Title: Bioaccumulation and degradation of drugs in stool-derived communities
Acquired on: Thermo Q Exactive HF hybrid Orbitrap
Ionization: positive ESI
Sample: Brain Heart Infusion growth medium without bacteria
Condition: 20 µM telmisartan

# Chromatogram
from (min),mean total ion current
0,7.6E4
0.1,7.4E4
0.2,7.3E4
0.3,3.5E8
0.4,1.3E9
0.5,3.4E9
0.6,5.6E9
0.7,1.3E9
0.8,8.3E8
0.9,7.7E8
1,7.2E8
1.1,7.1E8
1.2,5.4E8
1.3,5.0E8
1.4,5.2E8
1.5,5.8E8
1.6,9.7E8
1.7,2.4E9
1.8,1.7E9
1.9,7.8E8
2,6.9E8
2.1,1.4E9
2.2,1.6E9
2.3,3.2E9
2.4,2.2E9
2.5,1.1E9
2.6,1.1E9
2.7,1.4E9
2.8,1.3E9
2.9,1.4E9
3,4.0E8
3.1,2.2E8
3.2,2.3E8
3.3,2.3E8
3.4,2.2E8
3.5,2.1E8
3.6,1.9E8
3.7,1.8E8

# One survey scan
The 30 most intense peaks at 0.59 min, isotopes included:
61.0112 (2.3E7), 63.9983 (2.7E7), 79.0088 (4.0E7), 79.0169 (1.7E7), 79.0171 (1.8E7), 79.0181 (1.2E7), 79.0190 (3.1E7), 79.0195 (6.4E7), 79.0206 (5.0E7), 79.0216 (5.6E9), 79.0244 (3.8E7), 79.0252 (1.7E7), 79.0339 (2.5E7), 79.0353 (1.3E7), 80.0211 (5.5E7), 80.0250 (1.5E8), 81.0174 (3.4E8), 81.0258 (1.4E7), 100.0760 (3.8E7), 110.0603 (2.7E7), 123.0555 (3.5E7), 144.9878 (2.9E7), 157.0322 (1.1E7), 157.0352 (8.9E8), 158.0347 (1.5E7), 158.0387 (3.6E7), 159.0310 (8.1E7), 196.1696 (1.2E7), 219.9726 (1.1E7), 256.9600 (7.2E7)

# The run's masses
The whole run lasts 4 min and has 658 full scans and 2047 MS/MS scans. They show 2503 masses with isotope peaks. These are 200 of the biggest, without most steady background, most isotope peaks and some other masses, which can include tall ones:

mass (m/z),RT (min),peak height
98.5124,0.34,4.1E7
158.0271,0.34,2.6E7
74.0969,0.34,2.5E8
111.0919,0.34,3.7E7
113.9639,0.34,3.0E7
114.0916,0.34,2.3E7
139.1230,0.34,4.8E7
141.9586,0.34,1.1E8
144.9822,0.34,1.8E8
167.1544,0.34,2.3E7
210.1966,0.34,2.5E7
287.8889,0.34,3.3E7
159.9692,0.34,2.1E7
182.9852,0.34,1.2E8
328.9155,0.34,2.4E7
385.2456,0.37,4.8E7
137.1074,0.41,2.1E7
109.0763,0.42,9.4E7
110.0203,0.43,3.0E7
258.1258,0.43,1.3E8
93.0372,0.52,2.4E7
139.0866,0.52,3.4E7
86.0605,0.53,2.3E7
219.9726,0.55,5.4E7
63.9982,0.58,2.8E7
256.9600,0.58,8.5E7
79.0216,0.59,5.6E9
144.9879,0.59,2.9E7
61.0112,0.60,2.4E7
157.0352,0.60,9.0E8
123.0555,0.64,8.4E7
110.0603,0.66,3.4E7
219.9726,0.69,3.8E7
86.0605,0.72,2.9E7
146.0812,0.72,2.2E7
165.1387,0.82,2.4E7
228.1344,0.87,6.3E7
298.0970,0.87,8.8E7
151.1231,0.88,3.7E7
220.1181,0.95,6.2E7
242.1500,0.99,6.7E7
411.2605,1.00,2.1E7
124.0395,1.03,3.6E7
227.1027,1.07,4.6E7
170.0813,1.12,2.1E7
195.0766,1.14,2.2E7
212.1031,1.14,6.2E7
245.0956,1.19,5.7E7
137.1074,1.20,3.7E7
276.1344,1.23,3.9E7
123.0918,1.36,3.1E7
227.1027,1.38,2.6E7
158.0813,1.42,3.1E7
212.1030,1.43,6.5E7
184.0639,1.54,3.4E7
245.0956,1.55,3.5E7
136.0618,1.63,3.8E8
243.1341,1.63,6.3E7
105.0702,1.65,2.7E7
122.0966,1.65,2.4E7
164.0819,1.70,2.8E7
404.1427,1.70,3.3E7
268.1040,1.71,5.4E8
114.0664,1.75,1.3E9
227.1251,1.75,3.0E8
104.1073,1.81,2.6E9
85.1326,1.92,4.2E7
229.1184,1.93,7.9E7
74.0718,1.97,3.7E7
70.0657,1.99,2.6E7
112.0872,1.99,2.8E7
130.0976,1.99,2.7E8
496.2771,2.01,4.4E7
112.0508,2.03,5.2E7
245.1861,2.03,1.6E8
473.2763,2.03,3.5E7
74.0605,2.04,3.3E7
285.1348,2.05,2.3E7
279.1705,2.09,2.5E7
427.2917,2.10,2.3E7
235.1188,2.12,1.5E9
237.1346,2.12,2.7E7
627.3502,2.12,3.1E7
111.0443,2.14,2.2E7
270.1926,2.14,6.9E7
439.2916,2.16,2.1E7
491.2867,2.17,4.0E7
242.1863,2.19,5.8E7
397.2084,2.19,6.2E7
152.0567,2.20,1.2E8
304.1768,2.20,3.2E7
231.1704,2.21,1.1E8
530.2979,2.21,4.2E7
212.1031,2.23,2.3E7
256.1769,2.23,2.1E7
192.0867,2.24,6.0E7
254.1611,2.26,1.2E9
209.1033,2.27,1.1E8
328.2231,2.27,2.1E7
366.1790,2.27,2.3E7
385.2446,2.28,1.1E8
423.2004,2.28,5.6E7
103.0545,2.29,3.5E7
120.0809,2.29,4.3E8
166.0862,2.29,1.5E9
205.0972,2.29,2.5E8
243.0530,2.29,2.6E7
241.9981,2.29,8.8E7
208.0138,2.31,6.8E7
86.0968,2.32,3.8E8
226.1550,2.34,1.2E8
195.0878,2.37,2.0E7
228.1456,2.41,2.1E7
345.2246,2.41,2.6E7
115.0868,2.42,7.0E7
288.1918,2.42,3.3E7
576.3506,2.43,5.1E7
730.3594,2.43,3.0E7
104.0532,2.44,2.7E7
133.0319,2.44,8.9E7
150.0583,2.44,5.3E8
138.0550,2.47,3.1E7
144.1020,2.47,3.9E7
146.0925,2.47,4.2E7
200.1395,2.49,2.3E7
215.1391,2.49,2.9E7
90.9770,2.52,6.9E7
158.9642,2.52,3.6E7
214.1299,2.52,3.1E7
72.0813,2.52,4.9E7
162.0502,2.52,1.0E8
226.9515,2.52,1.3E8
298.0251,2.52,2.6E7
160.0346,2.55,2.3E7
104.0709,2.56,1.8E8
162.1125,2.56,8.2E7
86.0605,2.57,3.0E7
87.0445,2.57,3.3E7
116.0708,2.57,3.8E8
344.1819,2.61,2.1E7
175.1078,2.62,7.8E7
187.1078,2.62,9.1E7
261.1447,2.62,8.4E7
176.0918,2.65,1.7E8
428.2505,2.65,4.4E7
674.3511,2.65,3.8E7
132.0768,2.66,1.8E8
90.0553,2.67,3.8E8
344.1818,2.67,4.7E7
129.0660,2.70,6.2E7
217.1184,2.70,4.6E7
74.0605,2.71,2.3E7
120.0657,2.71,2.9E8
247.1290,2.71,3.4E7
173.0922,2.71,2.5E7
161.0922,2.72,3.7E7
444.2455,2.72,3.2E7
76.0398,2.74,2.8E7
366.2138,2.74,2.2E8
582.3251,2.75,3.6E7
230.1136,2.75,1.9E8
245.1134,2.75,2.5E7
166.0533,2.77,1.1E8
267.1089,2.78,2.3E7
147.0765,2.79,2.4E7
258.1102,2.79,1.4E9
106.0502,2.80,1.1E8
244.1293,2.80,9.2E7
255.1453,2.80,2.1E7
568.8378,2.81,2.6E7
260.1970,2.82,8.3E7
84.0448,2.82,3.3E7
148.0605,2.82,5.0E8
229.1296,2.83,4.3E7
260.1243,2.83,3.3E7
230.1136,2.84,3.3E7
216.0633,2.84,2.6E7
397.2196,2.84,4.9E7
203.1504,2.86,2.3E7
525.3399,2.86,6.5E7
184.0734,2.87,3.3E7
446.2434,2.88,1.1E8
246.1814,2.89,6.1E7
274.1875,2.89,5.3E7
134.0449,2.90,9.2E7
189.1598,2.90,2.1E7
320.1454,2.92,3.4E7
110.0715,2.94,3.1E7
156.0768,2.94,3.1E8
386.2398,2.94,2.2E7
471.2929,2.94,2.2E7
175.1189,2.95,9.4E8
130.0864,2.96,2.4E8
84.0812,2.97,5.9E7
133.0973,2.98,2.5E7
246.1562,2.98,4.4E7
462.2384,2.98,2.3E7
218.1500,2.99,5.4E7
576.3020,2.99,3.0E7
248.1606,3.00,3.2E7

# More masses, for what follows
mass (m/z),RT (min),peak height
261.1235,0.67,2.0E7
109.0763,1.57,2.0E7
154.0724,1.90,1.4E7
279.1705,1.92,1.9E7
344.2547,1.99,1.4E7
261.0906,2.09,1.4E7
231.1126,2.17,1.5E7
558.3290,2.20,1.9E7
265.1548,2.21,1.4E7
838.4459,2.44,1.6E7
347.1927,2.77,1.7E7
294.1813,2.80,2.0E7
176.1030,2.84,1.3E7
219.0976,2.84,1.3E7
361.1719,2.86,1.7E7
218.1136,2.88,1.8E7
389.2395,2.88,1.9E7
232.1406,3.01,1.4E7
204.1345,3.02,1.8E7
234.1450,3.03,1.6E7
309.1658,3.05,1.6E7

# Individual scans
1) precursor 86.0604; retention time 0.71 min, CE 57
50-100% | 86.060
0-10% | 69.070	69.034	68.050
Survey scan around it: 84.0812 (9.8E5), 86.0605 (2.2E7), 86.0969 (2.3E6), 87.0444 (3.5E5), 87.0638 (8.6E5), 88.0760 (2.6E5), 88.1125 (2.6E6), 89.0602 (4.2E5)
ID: [M+H]+ of C4H7NO; a weak lead is 2-Pyrrolidinone, OC1=NCCC1 or something close to it.
Peaks:
  68.050 = C4H6N+ (loss of H2O)
  69.034 = C4H5O+ (loss of NH3)
  86.060 = C4H8NO+ (precursor)
Candidates, with the chance of each:
  0.44 2-Pyrrolidinone, OC1=NCCC1 as [M+H]+
  0.05 gamma-Aminobutyric acid, NCCCC(=O)O as [M+H-H2O]+
  0.51 other

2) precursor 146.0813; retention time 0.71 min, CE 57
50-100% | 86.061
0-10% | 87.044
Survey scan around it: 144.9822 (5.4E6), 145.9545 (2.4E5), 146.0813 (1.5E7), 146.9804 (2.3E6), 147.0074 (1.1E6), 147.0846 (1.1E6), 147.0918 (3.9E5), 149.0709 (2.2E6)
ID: Likely 4-acetamidobutanoate, CC(=O)NCCCC(=O)O (C6H11NO3, [M+H]+).
Peaks:
  86.061 = C4H8NO+ (piece *CCNC(C)=O)
  87.044 = C4H7O2+ (piece *CCCC(=O)O)
Candidates for C6H11NO3 [M+H]+, with the chance of each:
  0.76 4-acetamidobutanoate, CC(=O)NCCCC(=O)O
  0.24 other

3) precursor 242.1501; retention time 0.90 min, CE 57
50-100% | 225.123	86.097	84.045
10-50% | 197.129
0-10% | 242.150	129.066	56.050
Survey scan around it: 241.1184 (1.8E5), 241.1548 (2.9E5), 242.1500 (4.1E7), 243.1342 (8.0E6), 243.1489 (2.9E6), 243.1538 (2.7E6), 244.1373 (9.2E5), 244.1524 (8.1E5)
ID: [M+H]+ of C11H19N3O3; a weak lead is CC(C)CC1NC(=O)C(CCC(N)=O)NC1=O or something close to it. Class: Carboxylic acids and derivatives.
Peaks:
  56.050 = C3H6N+
  84.045 = C4H6NO+
  86.097 = C5H12N+
  129.066 = C5H9N2O2+
  197.129 = C10H17N2O2+ (loss of CH3NO)
  225.123 = C11H17N2O3+ (loss of NH3)
  242.150 = C11H20N3O3+ (precursor)

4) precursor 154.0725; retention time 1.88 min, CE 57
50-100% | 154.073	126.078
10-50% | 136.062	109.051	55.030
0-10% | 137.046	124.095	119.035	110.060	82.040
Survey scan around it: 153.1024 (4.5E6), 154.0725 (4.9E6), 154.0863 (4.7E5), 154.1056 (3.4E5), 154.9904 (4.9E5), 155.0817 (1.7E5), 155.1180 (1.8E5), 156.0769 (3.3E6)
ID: Level 2: C5H7N5O | [M+H]+ | Nc1ncnc(N)c1NC=O. (Organoheterocyclic compounds / Diazines).
Peaks:
  55.030 = C2H3N2+ (loss of C3H5N3O)
  82.040 = C3H4N3+ (loss of C2H4N2O)
  109.051 = C4H5N4+ (loss of CH3NO)
  119.035 = C5H3N4+ (loss of H2O + NH3)
  136.062 = C5H6N5+ (loss of H2O)
  137.046 = C5H5N4O+ (loss of NH3)
  154.073 = C5H8N5O+ (precursor)

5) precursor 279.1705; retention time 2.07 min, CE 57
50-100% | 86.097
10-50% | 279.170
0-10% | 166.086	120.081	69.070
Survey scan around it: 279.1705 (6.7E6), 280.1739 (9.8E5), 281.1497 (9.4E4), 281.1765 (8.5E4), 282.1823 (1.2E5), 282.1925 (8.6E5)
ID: [M+H]+ of C15H22N2O3; a weak lead is H-Leu-Phe-OH, CC(C)CC(N)C(=O)NC(Cc1ccccc1)C(=O)O or something close to it. Class: Carboxylic acids and derivatives.
Peaks:
  69.070 = C5H9+
  86.097 = C5H12N+
  120.081 = C8H10N+
  166.086 = C9H12NO2+
  279.170 = C15H23N2O3+ (precursor)

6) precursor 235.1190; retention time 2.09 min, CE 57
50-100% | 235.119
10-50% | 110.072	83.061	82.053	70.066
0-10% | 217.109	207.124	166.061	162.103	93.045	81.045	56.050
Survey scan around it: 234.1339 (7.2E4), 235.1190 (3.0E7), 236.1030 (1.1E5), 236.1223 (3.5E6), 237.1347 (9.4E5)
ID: Level 2: Cyclo(his-pro) | C11H14N4O2 | [M+H]+ | O=C1NC(Cc2cnc[nH]2)C(=O)N2CCCC12. (Carboxylic acids and derivatives).
Peaks:
  56.050 = C3H6N+
  70.066 = C4H8N+ pyrrolinium (proline/pyrrolidine immonium)
  81.045 = C4H5N2+ (piece *Cc1cnc[nH]1)
  83.061 = C4H7N2+ (piece *Cc1cnc[nH]1)
  93.045 = C5H5N2+
  110.072 = C5H8N3+ histidine immonium
  162.103 = C9H12N3+ (loss of C2H3NO2)
  166.061 = C7H8N3O2+ (loss of C4H7N)
  207.124 = C10H15N4O+ (loss of CO)
  217.109 = C11H13N4O+ (loss of H2O)
  235.119 = C11H15N4O2+ (precursor)

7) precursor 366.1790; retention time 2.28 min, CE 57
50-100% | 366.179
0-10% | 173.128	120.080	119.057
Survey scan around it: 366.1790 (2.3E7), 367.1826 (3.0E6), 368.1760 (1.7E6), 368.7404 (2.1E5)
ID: [M+K]+ of C16H29N3O4; a weak lead is Leu-Val-Pro, CC(C)CC(N)C(=O)NC(C(=O)N1CCCC1C(=O)O)C(C)C or something close to it. Class: Carboxylic acids and derivatives. This ion alone may not settle the call.
Peaks:
  120.080 = C8H10N+
  173.128 = C8H17N2O2+
  366.179 = C16H29KN3O4+ (precursor)

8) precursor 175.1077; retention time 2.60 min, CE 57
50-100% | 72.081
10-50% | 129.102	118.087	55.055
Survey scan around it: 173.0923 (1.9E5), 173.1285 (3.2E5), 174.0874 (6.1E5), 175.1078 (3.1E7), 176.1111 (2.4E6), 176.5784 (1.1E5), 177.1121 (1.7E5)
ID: Gly-Val, C7H14N2O3, [M+H]+, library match (level 2). SMILES CC(C)C(N=C(O)CN)C(=O)O.
Peaks:
  55.055 = C4H7+
  72.081 = C4H10N+ valine immonium
  118.087 = C5H12NO2+ (loss of C2H3NO)
  129.102 = C6H13N2O+ (loss of CH2O2)

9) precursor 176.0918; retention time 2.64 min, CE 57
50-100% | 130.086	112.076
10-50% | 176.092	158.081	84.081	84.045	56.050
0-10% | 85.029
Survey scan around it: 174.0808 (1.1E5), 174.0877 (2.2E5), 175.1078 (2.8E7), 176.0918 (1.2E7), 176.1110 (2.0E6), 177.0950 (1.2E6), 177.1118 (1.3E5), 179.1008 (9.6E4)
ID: C7H13NO4, [M+H]+, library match (level 2). SMILES CCNC(CCC(=O)O)C(=O)O.
Peaks:
  84.045 = C4H6NO+ (loss of C3H8O3)
  84.081 = C5H10N+ (loss of C2H4O4)
  85.029 = C4H5O2+ (loss of C3H9NO2)
  112.076 = C6H10NO+ (loss of CH2O2 + H2O)
  130.086 = C6H12NO2+ (loss of CH2O2)
  158.081 = C7H12NO3+ (loss of H2O)
  176.092 = C7H14NO4+ (precursor)

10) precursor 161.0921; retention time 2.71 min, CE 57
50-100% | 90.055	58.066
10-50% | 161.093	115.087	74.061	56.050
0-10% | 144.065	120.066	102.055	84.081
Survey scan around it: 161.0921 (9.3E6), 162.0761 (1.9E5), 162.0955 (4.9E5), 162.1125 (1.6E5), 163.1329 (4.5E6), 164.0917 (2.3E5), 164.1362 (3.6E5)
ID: Likely alanyl-L-alanine, CC(N)C(=O)NC(C)C(=O)O or a close isomer (C6H12N2O3, [M+H]+). Class: Carboxylic acids and derivatives.
Peaks:
  56.050 = C3H6N+
  58.066 = C3H8N+
  74.061 = C3H8NO+ (loss of C3H5NO2)
  84.081 = C5H10N+ (loss of CH3NO3)
  90.055 = C3H8NO2+ (loss of C3H5NO)
  102.055 = C4H8NO2+ (loss of C2H5NO)
  115.087 = C5H11N2O+ (loss of CH2O2)
  120.066 = C4H10NO3+ (loss of C2H3N)
  144.065 = C6H10NO3+ (loss of NH3)
  161.093 = C6H13N2O3+ (precursor)

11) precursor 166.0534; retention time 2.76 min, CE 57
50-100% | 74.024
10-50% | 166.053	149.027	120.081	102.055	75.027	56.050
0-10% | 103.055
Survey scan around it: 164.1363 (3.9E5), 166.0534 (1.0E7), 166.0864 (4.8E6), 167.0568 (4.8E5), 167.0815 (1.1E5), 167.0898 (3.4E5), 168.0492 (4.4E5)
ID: Level 2: Methionine sulfoxide | C5H11NO3S | [M+H]+ | CS(=O)CCC(N)C(=O)O. Compound class: Organic acids and derivatives > Carboxylic acids and derivatives.
Peaks:
  56.050 = C3H6N+
  74.024 = C2H4NO2+ (loss of C3H8OS)
  102.055 = C4H8NO2+ (piece *CCC(N)C(=O)O)
  149.027 = C5H9O3S+ (loss of NH3)
  166.053 = C5H12NO3S+ (precursor)

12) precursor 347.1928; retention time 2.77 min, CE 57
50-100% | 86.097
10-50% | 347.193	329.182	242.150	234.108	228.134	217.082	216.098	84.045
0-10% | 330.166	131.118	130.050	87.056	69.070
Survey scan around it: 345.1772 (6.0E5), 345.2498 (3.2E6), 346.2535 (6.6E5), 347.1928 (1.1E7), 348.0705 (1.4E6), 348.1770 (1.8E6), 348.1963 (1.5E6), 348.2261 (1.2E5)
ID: [M+H]+ of C14H26N4O6; a weak lead is Ile-Asn-Thr, CCC(C)C(N)C(=O)NC(CC(N)=O)C(=O)NC(C(=O)O)C(C)O or something close to it. Class: Polypeptides.
Peaks:
  69.070 = C5H9+
  84.045 = C4H6NO+
  86.097 = C5H12N+
  87.056 = C3H7N2O+
  130.050 = C5H8NO3+
  131.118 = C6H15N2O+
  216.098 = C8H14N3O4+
  217.082 = C8H13N2O5+
  228.134 = C10H18N3O3+
  234.108 = C8H16N3O5+
  242.150 = C11H20N3O3+
  329.182 = C14H25N4O5+ (loss of H2O)
  347.193 = C14H27N4O6+ (precursor)
Candidates for C14H26N4O6 [M+H]+, with the chance of each:
  0.42 Ile-Asn-Thr, CCC(C)C(N)C(=O)NC(CC(N)=O)C(=O)NC(C(=O)O)C(C)O
  0.07 Leu-Asn-Thr, CC(C)CC(N)C(=O)NC(CC(N)=O)C(=O)NC(C(=O)O)C(C)O
  0.51 other

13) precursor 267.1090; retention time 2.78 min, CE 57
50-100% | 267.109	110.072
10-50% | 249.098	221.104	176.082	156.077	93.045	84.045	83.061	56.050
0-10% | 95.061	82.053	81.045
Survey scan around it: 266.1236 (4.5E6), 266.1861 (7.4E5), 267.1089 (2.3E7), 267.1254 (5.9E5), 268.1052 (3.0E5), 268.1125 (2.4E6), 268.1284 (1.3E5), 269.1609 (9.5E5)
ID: [M+H]+ of C11H14N4O4; a weak lead is O=C1CCC(C(=O)NC(Cc2cnc[nH]2)C(=O)O)N1 or something close to it. Class: Carboxylic acids and derivatives.
Peaks:
  56.050 = C3H6N+
  81.045 = C4H5N2+
  83.061 = C4H7N2+
  84.045 = C4H6NO+
  93.045 = C5H5N2+
  95.061 = C5H7N2+
  110.072 = C5H8N3+
  156.077 = C6H10N3O2+
  176.082 = C9H10N3O+ (loss of C2H5NO3)
  221.104 = C10H13N4O2+ (loss of CH2O2)
  249.098 = C11H13N4O3+ (loss of H2O)
  267.109 = C11H15N4O4+ (precursor)

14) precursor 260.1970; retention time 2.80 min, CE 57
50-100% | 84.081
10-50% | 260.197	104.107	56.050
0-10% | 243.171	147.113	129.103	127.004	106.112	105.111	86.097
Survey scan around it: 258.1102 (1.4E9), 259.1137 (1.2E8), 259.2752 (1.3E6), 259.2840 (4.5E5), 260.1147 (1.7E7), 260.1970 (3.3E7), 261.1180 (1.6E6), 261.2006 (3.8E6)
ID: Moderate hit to H-Lys-Leu-OH, CC(C)CC(NC(=O)C(N)CCCCN)C(=O)O; C12H25N3O3 as [M+H]+. The formula is firmer than the structure.
Peaks:
  56.050 = C3H6N+
  84.081 = C5H10N+
  86.097 = C5H12N+
  129.103 = C6H13N2O+
  147.113 = C6H15N2O2+
  243.171 = C12H23N2O3+ (loss of NH3)
  260.197 = C12H26N3O3+ (precursor)

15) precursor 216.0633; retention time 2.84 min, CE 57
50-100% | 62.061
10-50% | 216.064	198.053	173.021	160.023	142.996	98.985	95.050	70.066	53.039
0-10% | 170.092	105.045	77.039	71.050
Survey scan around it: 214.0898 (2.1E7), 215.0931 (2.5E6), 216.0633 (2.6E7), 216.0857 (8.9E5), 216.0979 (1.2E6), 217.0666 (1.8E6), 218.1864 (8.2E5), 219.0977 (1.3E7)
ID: Likely glycerol-3-phosphoethanolamine, NCCOP(=O)(O)OCC(O)CO (C5H14NO6P, [M+H]+).
Peaks:
  53.039 = C4H5+
  62.061 = C2H8NO+
  70.066 = C4H8N+
  71.050 = C4H7O+
  98.985 = H4O4P+
  173.021 = C3H10O6P+ (loss of C2H5N)
  198.053 = C5H13NO5P+ (loss of H2O)
  216.064 = C5H15NO6P+ (precursor)
Candidates for C5H14NO6P [M+H]+, with the chance of each:
  0.87 glycerol-3-phosphoethanolamine, NCCOP(=O)(O)OCC(O)CO
  0.13 other

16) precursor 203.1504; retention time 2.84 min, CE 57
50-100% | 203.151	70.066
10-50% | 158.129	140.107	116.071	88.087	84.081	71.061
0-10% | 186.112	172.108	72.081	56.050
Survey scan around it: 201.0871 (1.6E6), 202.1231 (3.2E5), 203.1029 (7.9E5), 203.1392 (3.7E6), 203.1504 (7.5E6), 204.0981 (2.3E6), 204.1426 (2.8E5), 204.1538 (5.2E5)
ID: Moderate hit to Symmetric dimethylarginine, CN=C(NC)NCCCC(N)C(=O)O; C8H18N4O2 as [M+H]+. The formula is firmer than the structure. Ambiguous: N,N-dimethylarginine (CN(C)C(=N)NCCCC(N)C(=O)O) fits too.
Peaks:
  70.066 = C4H8N+
  71.061 = C3H7N2+
  72.081 = C4H10N+
  88.087 = C3H10N3+
  116.071 = C5H10NO2+ (loss of C3H9N3)
  158.129 = C7H16N3O+ (loss of CH3NO)
  172.108 = C7H14N3O2+ (loss of CH5N)
  203.151 = C8H19N4O2+ (precursor)

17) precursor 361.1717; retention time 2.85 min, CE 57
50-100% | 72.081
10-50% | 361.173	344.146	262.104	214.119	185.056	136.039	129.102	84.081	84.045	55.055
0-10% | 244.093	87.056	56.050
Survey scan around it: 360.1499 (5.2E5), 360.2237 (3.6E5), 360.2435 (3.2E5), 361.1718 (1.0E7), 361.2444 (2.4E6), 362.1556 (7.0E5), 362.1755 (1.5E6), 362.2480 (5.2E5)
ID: [M+H]+ of C14H24N4O7; a weak lead is Val-Asn-Glu, CC(C)C(N)C(=O)NC(CC(N)=O)C(=O)NC(CCC(=O)O)C(=O)O or something close to it.
Peaks:
  55.055 = C4H7+
  56.050 = C3H6N+
  72.081 = C4H10N+
  84.045 = C4H6NO+
  84.081 = C5H10N+
  87.056 = C3H7N2O+
  129.102 = C6H13N2O+
  136.039 = C7H6NO2+
  185.056 = C7H9N2O4+
  214.119 = C9H16N3O3+
  244.093 = C9H14N3O5+
  262.104 = C9H16N3O6+ (loss of C5H9NO)
  344.146 = C14H22N3O7+ (loss of NH3)
  361.173 = C14H25N4O7+ (precursor)

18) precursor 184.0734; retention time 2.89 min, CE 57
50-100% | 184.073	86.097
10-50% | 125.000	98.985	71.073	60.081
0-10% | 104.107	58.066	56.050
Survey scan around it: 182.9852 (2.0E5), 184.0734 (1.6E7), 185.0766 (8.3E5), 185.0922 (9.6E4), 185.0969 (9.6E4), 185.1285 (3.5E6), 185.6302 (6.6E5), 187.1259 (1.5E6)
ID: Level 2: Phosphocholine | C5H15NO4P | [M]+ | C[N+](C)(C)CCOP(=O)(O)O.
Peaks:
  56.050 = C3H6N+
  58.066 = C3H8N+ dimethyliminium
  60.081 = C3H10N+ protonated trimethylamine
  86.097 = C5H12N+ (loss of H3PO4)
  98.985 = H4O4P+ (loss of C5H11N)
  104.107 = C5H14NO+ choline
  125.000 = C2H6O4P+ (loss of C3H9N)
  184.073 = C5H15NO4P+ (precursor)

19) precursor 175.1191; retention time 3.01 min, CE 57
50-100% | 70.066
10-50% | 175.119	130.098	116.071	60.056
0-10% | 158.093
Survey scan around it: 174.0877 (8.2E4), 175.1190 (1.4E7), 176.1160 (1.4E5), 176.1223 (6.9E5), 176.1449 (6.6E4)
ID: [M+H]+, C6H14N4O2, N=C(N)NCCCC(N)C(=O)O, Arginine [level 2]. Class: Organic acids and derivatives > Carboxylic acids and derivatives.
Peaks:
  70.066 = C4H8N+
  116.071 = C5H10NO2+ (piece *CCCC(N)C(=O)O)
  130.098 = C5H12N3O+ (loss of CH3NO)
  158.093 = C6H12N3O2+ (loss of NH3)
  175.119 = C6H15N4O2+ (precursor)

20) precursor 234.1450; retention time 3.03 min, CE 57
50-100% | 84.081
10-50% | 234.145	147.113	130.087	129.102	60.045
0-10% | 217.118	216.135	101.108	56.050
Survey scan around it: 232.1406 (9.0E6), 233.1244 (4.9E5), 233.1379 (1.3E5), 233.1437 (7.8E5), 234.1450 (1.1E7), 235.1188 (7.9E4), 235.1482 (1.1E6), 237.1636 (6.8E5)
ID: Likely Seryl-lysine, NCCCCC(NC(=O)C(N)CO)C(=O)O or a close isomer (C9H19N3O4, [M+H]+).
Peaks:
  56.050 = C3H6N+
  60.045 = C2H6NO+
  84.081 = C5H10N+
  101.108 = C5H13N2+
  129.102 = C6H13N2O+
  130.087 = C6H12NO2+
  147.113 = C6H15N2O2+ (loss of C3H5NO2)
  216.135 = C9H18N3O3+ (loss of H2O)
  217.118 = C9H17N2O4+ (loss of NH3)
  234.145 = C9H20N3O4+ (precursor)

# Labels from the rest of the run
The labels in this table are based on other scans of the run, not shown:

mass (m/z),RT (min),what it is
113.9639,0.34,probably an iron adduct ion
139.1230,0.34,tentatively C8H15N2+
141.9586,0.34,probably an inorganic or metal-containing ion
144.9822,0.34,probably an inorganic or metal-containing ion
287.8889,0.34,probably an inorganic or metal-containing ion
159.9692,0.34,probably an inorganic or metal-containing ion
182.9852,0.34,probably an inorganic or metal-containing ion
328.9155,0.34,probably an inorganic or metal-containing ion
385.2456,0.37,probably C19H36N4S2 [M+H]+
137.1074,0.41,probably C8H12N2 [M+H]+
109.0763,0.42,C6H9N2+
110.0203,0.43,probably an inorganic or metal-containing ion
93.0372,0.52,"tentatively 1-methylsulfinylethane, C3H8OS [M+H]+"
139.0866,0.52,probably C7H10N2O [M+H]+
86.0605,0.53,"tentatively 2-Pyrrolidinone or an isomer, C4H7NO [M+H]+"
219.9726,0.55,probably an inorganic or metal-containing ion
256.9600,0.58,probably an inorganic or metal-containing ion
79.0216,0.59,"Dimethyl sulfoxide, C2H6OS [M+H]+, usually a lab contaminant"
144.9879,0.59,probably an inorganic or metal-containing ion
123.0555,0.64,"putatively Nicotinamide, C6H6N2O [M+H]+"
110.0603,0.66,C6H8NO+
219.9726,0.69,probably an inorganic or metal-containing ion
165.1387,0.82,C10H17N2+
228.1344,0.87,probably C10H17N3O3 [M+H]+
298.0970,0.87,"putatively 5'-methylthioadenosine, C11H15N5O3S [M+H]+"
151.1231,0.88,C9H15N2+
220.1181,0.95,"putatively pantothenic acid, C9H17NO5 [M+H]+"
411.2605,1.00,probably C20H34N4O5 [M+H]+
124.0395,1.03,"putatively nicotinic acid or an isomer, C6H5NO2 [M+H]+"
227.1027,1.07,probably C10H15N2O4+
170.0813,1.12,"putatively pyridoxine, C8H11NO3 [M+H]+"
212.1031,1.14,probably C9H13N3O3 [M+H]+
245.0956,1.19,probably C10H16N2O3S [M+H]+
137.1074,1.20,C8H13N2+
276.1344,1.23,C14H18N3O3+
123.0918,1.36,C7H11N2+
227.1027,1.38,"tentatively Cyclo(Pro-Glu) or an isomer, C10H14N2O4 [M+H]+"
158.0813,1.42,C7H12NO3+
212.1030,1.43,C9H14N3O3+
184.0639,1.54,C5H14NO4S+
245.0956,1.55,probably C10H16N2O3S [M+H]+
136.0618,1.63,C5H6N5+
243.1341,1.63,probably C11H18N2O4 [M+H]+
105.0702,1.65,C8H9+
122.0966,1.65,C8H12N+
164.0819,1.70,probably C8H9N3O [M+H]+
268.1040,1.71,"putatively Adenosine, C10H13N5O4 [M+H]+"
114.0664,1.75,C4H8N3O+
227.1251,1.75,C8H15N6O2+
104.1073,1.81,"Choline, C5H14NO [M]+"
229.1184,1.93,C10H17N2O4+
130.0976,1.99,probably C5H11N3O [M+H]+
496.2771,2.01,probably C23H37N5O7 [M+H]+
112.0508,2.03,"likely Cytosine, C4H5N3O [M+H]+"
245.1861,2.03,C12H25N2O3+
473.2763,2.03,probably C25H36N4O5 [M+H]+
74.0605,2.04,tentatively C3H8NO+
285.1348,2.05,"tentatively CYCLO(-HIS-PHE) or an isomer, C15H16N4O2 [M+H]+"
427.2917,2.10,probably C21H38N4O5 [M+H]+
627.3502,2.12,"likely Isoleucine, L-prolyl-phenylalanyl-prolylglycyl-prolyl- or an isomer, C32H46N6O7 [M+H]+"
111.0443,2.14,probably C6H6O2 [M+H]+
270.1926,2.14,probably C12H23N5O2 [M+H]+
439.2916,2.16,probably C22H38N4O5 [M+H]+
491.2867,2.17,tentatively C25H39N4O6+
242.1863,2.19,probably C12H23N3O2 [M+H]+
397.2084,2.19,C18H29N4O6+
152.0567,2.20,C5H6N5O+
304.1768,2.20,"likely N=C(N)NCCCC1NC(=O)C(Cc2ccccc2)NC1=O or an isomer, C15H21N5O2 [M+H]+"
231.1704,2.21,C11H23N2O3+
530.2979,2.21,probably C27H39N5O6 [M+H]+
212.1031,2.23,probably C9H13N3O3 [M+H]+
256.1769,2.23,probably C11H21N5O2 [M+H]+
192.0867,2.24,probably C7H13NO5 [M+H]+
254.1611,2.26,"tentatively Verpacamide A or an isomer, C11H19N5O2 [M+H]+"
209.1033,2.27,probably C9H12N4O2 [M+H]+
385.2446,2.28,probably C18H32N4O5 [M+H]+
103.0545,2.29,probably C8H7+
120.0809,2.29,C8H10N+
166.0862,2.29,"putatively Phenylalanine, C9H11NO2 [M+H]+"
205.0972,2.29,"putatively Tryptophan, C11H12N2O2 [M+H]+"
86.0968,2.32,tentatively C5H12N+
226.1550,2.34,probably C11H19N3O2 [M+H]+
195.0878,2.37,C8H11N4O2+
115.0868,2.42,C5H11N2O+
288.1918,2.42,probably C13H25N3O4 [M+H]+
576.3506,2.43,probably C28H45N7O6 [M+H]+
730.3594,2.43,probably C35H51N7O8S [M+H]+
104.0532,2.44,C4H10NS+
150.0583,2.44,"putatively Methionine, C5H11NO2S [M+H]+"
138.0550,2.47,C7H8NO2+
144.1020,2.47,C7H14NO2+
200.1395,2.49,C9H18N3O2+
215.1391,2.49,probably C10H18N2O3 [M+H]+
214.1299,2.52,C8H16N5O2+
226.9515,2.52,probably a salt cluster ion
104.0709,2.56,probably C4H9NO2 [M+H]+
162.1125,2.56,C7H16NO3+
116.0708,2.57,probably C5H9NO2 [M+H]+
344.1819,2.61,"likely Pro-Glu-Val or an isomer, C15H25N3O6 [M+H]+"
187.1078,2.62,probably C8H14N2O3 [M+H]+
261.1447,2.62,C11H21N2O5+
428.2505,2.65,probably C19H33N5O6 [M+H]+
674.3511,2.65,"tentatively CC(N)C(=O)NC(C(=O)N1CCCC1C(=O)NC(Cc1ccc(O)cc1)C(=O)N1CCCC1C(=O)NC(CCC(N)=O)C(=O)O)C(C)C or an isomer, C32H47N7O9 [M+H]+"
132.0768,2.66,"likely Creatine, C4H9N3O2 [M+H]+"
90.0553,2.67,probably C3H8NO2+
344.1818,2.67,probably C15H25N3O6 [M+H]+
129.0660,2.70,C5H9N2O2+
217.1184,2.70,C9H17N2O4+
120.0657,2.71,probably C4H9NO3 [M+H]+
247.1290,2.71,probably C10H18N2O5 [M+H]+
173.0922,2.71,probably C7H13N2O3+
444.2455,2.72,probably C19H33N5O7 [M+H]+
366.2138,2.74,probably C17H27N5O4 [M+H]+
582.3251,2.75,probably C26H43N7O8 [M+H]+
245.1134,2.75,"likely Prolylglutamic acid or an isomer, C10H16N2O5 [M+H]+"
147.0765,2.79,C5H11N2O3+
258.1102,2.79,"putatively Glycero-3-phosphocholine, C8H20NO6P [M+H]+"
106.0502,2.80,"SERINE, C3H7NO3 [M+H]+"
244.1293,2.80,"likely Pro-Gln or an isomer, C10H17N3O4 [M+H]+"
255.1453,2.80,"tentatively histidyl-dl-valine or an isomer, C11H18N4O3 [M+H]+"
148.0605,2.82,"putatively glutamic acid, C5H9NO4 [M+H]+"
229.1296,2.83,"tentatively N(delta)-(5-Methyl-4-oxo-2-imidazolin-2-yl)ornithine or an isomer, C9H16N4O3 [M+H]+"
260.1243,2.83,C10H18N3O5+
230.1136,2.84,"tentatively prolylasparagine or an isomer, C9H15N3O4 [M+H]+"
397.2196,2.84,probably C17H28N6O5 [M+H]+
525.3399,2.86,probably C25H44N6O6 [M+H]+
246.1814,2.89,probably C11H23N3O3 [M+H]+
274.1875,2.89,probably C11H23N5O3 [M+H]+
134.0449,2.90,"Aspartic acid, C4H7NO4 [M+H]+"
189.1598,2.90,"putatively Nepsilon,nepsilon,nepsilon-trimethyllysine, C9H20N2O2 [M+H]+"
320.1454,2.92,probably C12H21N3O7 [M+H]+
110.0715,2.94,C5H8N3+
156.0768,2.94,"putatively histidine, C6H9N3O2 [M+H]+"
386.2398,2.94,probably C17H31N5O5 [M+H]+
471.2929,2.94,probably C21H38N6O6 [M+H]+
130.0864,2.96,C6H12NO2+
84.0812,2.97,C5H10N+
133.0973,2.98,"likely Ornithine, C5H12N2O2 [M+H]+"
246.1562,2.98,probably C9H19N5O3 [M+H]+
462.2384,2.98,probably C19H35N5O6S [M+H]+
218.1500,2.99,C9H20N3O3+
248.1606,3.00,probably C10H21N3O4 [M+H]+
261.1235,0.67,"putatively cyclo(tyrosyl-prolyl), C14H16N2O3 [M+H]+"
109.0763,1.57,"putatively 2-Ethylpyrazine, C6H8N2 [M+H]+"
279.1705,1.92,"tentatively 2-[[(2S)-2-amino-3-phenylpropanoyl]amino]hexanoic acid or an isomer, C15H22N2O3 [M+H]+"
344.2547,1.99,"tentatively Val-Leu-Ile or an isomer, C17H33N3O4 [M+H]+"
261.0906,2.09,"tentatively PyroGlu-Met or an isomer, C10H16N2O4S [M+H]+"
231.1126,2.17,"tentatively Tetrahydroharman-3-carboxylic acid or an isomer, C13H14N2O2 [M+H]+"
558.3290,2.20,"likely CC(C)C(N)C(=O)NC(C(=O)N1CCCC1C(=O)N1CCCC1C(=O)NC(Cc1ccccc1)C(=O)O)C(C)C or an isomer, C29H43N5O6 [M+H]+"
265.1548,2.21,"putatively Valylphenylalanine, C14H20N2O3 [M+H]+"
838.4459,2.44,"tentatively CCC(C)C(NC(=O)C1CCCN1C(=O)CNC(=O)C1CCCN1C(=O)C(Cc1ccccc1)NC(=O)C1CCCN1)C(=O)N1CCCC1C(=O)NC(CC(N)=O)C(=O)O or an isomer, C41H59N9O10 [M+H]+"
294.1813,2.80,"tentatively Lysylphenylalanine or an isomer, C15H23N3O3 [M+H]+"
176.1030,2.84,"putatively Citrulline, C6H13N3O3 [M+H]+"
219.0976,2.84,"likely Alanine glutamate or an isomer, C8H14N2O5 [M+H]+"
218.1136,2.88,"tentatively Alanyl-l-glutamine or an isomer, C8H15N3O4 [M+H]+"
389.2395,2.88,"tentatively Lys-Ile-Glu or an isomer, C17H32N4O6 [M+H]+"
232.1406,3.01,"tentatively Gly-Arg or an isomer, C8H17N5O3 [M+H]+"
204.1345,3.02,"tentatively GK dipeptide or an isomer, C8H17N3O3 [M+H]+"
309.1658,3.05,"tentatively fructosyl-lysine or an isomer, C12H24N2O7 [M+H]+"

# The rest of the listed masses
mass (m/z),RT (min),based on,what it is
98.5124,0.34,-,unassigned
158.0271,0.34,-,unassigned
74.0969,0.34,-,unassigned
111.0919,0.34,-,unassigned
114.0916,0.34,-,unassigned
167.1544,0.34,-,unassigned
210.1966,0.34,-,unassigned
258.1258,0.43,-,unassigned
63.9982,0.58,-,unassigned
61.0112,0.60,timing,"probably [M+H-H2O]+ of the molecule that gives 79.0216 (Dimethyl sulfoxide), usually a lab contaminant"
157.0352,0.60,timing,"probably [2M+H]+ of the molecule that gives 79.0216 (Dimethyl sulfoxide), usually a lab contaminant"
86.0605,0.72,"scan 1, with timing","tentatively 2-Pyrrolidinone or an isomer, C4H7NO [M+H]+, though it may just be an in-source fragment of the molecule that gives 146.0812 (likely 4-acetamidobutanoate)"
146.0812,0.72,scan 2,"likely 4-acetamidobutanoate, C6H11NO3 [M+H]+"
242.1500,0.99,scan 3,"tentatively CC(C)CC1NC(=O)C(CCC(N)=O)NC1=O or an isomer, C11H19N3O3 [M+H]+"
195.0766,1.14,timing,probably [M+H-NH3]+ of the molecule that gives 212.1031 (C9H13N3O3)
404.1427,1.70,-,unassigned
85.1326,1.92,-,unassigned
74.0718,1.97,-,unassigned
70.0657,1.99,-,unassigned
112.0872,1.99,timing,probably [M+H-H2O]+ of the molecule that gives 130.0976 (C5H11N3O)
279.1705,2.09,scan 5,"tentatively H-Leu-Phe-OH or an isomer, C15H22N2O3 [M+H]+"
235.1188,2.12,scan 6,"putatively Cyclo(his-pro), C11H14N4O2 [M+H]+"
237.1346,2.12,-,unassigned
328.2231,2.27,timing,probably [M+H]+ of the molecule that gives 366.1790 (tentatively Leu-Val-Pro or an isomer)
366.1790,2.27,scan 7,"tentatively Leu-Val-Pro or an isomer, C16H29N3O4 [M+K]+"
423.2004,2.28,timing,probably [M+K]+ of the molecule that gives 385.2446 (C18H32N4O5)
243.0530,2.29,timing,probably [M+K]+ of the molecule that gives 205.0972 (putatively Tryptophan)
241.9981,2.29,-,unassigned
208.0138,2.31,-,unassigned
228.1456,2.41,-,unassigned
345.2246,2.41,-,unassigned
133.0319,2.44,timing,probably [M+H-NH3]+ of the molecule that gives 150.0583 (putatively Methionine)
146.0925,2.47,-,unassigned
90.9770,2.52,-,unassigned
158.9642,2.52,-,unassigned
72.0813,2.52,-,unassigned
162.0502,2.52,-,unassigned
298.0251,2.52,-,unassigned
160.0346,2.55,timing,probably [M+2Na-H]+ of the molecule that gives 116.0708 (C5H9NO2)
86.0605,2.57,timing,probably [M+H-H2O]+ of the molecule that gives 104.0709 (C4H9NO2)
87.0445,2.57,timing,probably [M+H-NH3]+ of the molecule that gives 104.0709 (C4H9NO2)
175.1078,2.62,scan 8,"putatively Gly-Val, C7H14N2O3 [M+H]+"
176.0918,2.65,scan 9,"putatively CCNC(CCC(=O)O)C(=O)O, C7H13NO4 [M+H]+"
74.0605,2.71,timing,probably an in-source fragment of the molecule that gives 161.0922 (likely alanyl-L-alanine or an isomer)
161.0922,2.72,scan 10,"likely alanyl-L-alanine or an isomer, C6H12N2O3 [M+H]+"
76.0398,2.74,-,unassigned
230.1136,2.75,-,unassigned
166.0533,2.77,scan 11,"putatively Methionine sulfoxide, C5H11NO3S [M+H]+"
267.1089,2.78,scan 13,"tentatively O=C1CCC(C(=O)NC(Cc2cnc[nH]2)C(=O)O)N1 or an isomer, C11H14N4O4 [M+H]+"
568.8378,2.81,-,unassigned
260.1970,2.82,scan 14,"tentatively H-Lys-Leu-OH or an isomer, C12H25N3O3 [M+H]+"
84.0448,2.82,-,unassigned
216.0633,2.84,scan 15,"likely glycerol-3-phosphoethanolamine, C5H14NO6P [M+H]+"
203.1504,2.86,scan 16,"tentatively Symmetric dimethylarginine or an isomer, C8H18N4O2 [M+H]+"
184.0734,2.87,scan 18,"putatively Phosphocholine, C5H15NO4P [M]+"
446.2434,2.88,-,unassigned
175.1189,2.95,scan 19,"putatively Arginine, C6H14N4O2 [M+H]+"
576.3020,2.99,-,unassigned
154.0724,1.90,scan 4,"putatively Nc1ncnc(N)c1NC=O, C5H7N5O [M+H]+"
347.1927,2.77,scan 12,"tentatively Ile-Asn-Thr or an isomer, C14H26N4O6 [M+H]+"
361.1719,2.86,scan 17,"tentatively Val-Asn-Glu or an isomer, C14H24N4O7 [M+H]+"
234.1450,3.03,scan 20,"likely Seryl-lysine or an isomer, C9H19N3O4 [M+H]+"

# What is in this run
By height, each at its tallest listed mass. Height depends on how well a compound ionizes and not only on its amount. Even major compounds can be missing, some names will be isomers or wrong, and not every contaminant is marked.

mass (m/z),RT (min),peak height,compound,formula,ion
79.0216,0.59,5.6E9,"Dimethyl sulfoxide, usually a lab contaminant",C2H6OS,[M+H]+
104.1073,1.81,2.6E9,Choline,C5H14NO,[M]+
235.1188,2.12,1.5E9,putatively Cyclo(his-pro),C11H14N4O2,[M+H]+
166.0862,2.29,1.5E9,putatively Phenylalanine,C9H11NO2,[M+H]+
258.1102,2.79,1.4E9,putatively Glycero-3-phosphocholine,C8H20NO6P,[M+H]+
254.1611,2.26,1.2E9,tentatively Verpacamide A or an isomer,C11H19N5O2,[M+H]+
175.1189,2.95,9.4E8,putatively Arginine,C6H14N4O2,[M+H]+
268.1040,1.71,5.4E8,putatively Adenosine,C10H13N5O4,[M+H]+
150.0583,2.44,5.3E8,putatively Methionine,C5H11NO2S,[M+H]+
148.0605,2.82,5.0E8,putatively glutamic acid,C5H9NO4,[M+H]+
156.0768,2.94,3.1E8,putatively histidine,C6H9N3O2,[M+H]+
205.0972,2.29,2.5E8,putatively Tryptophan,C11H12N2O2,[M+H]+
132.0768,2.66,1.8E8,likely Creatine,C4H9N3O2,[M+H]+
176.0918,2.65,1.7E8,putatively CCNC(CCC(=O)O)C(=O)O,C7H13NO4,[M+H]+
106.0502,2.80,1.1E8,SERINE,C3H7NO3,[M+H]+
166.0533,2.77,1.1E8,putatively Methionine sulfoxide,C5H11NO3S,[M+H]+
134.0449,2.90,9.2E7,Aspartic acid,C4H7NO4,[M+H]+
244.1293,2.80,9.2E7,likely Pro-Gln or an isomer,C10H17N3O4,[M+H]+
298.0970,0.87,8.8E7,putatively 5'-methylthioadenosine,C11H15N5O3S,[M+H]+
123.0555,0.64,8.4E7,putatively Nicotinamide,C6H6N2O,[M+H]+
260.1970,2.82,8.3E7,tentatively H-Lys-Leu-OH or an isomer,C12H25N3O3,[M+H]+
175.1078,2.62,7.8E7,putatively Gly-Val,C7H14N2O3,[M+H]+
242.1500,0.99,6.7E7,tentatively CC(C)CC1NC(=O)C(CCC(N)=O)NC1=O or an isomer,C11H19N3O3,[M+H]+
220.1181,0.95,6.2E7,putatively pantothenic acid,C9H17NO5,[M+H]+
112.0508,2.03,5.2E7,likely Cytosine,C4H5N3O,[M+H]+
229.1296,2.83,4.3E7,tentatively N(delta)-(5-Methyl-4-oxo-2-imidazolin-2-yl)ornithine or an isomer,C9H16N4O3,[M+H]+
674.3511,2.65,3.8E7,tentatively CC(N)C(=O)NC(C(=O)N1CCCC1C(=O)NC(Cc1ccc(O)cc1)C(=O)N1CCCC1C(=O)NC(CCC(N)=O)C(=O)O)C(C)C or an isomer,C32H47N7O9,[M+H]+
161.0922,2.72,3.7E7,likely alanyl-L-alanine or an isomer,C6H12N2O3,[M+H]+
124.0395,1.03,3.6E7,putatively nicotinic acid or an isomer,C6H5NO2,[M+H]+
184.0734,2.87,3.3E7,putatively Phosphocholine,C5H15NO4P,[M]+
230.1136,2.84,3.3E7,tentatively prolylasparagine or an isomer,C9H15N3O4,[M+H]+
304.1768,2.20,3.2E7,likely N=C(N)NCCCC1NC(=O)C(Cc2ccccc2)NC1=O or an isomer,C15H21N5O2,[M+H]+
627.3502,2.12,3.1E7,"likely Isoleucine, L-prolyl-phenylalanyl-prolylglycyl-prolyl- or an isomer",C32H46N6O7,[M+H]+
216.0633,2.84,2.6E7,likely glycerol-3-phosphoethanolamine,C5H14NO6P,[M+H]+
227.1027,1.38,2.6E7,tentatively Cyclo(Pro-Glu) or an isomer,C10H14N2O4,[M+H]+
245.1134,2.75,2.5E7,likely Prolylglutamic acid or an isomer,C10H16N2O5,[M+H]+
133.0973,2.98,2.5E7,likely Ornithine,C5H12N2O2,[M+H]+
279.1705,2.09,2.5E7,tentatively H-Leu-Phe-OH or an isomer,C15H22N2O3,[M+H]+
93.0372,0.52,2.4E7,tentatively 1-methylsulfinylethane,C3H8OS,[M+H]+
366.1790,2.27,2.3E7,tentatively Leu-Val-Pro or an isomer,C16H29N3O4,[M+K]+
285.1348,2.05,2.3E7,tentatively CYCLO(-HIS-PHE) or an isomer,C15H16N4O2,[M+H]+
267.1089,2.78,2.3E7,tentatively O=C1CCC(C(=O)NC(Cc2cnc[nH]2)C(=O)O)N1 or an isomer,C11H14N4O4,[M+H]+
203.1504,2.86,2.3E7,tentatively Symmetric dimethylarginine or an isomer,C8H18N4O2,[M+H]+
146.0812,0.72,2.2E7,likely 4-acetamidobutanoate,C6H11NO3,[M+H]+
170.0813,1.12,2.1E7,putatively pyridoxine,C8H11NO3,[M+H]+
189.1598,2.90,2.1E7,"putatively Nepsilon,nepsilon,nepsilon-trimethyllysine",C9H20N2O2,[M+H]+
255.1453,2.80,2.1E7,tentatively histidyl-dl-valine or an isomer,C11H18N4O3,[M+H]+
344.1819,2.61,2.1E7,likely Pro-Glu-Val or an isomer,C15H25N3O6,[M+H]+
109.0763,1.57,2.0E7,putatively 2-Ethylpyrazine,C6H8N2,[M+H]+
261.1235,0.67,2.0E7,putatively cyclo(tyrosyl-prolyl),C14H16N2O3,[M+H]+
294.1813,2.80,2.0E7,tentatively Lysylphenylalanine or an isomer,C15H23N3O3,[M+H]+
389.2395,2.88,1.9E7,tentatively Lys-Ile-Glu or an isomer,C17H32N4O6,[M+H]+
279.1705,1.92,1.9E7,tentatively 2-[[(2S)-2-amino-3-phenylpropanoyl]amino]hexanoic acid or an isomer,C15H22N2O3,[M+H]+
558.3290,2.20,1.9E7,likely CC(C)C(N)C(=O)NC(C(=O)N1CCCC1C(=O)N1CCCC1C(=O)NC(Cc1ccccc1)C(=O)O)C(C)C or an isomer,C29H43N5O6,[M+H]+
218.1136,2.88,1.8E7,tentatively Alanyl-l-glutamine or an isomer,C8H15N3O4,[M+H]+
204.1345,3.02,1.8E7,tentatively GK dipeptide or an isomer,C8H17N3O3,[M+H]+
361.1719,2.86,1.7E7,tentatively Val-Asn-Glu or an isomer,C14H24N4O7,[M+H]+
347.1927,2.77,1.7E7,tentatively Ile-Asn-Thr or an isomer,C14H26N4O6,[M+H]+
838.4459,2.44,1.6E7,tentatively CCC(C)C(NC(=O)C1CCCN1C(=O)CNC(=O)C1CCCN1C(=O)C(Cc1ccccc1)NC(=O)C1CCCN1)C(=O)N1CCCC1C(=O)NC(CC(N)=O)C(=O)O or an isomer,C41H59N9O10,[M+H]+
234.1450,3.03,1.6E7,likely Seryl-lysine or an isomer,C9H19N3O4,[M+H]+
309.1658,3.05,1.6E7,tentatively fructosyl-lysine or an isomer,C12H24N2O7,[M+H]+
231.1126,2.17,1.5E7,tentatively Tetrahydroharman-3-carboxylic acid or an isomer,C13H14N2O2,[M+H]+
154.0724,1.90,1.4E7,putatively Nc1ncnc(N)c1NC=O,C5H7N5O,[M+H]+
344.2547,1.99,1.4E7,tentatively Val-Leu-Ile or an isomer,C17H33N3O4,[M+H]+
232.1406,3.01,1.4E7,tentatively Gly-Arg or an isomer,C8H17N5O3,[M+H]+
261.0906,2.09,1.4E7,tentatively PyroGlu-Met or an isomer,C10H16N2O4S,[M+H]+
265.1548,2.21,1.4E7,putatively Valylphenylalanine,C14H20N2O3,[M+H]+
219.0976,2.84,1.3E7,likely Alanine glutamate or an isomer,C8H14N2O5,[M+H]+
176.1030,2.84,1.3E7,putatively Citrulline,C6H13N3O3,[M+H]+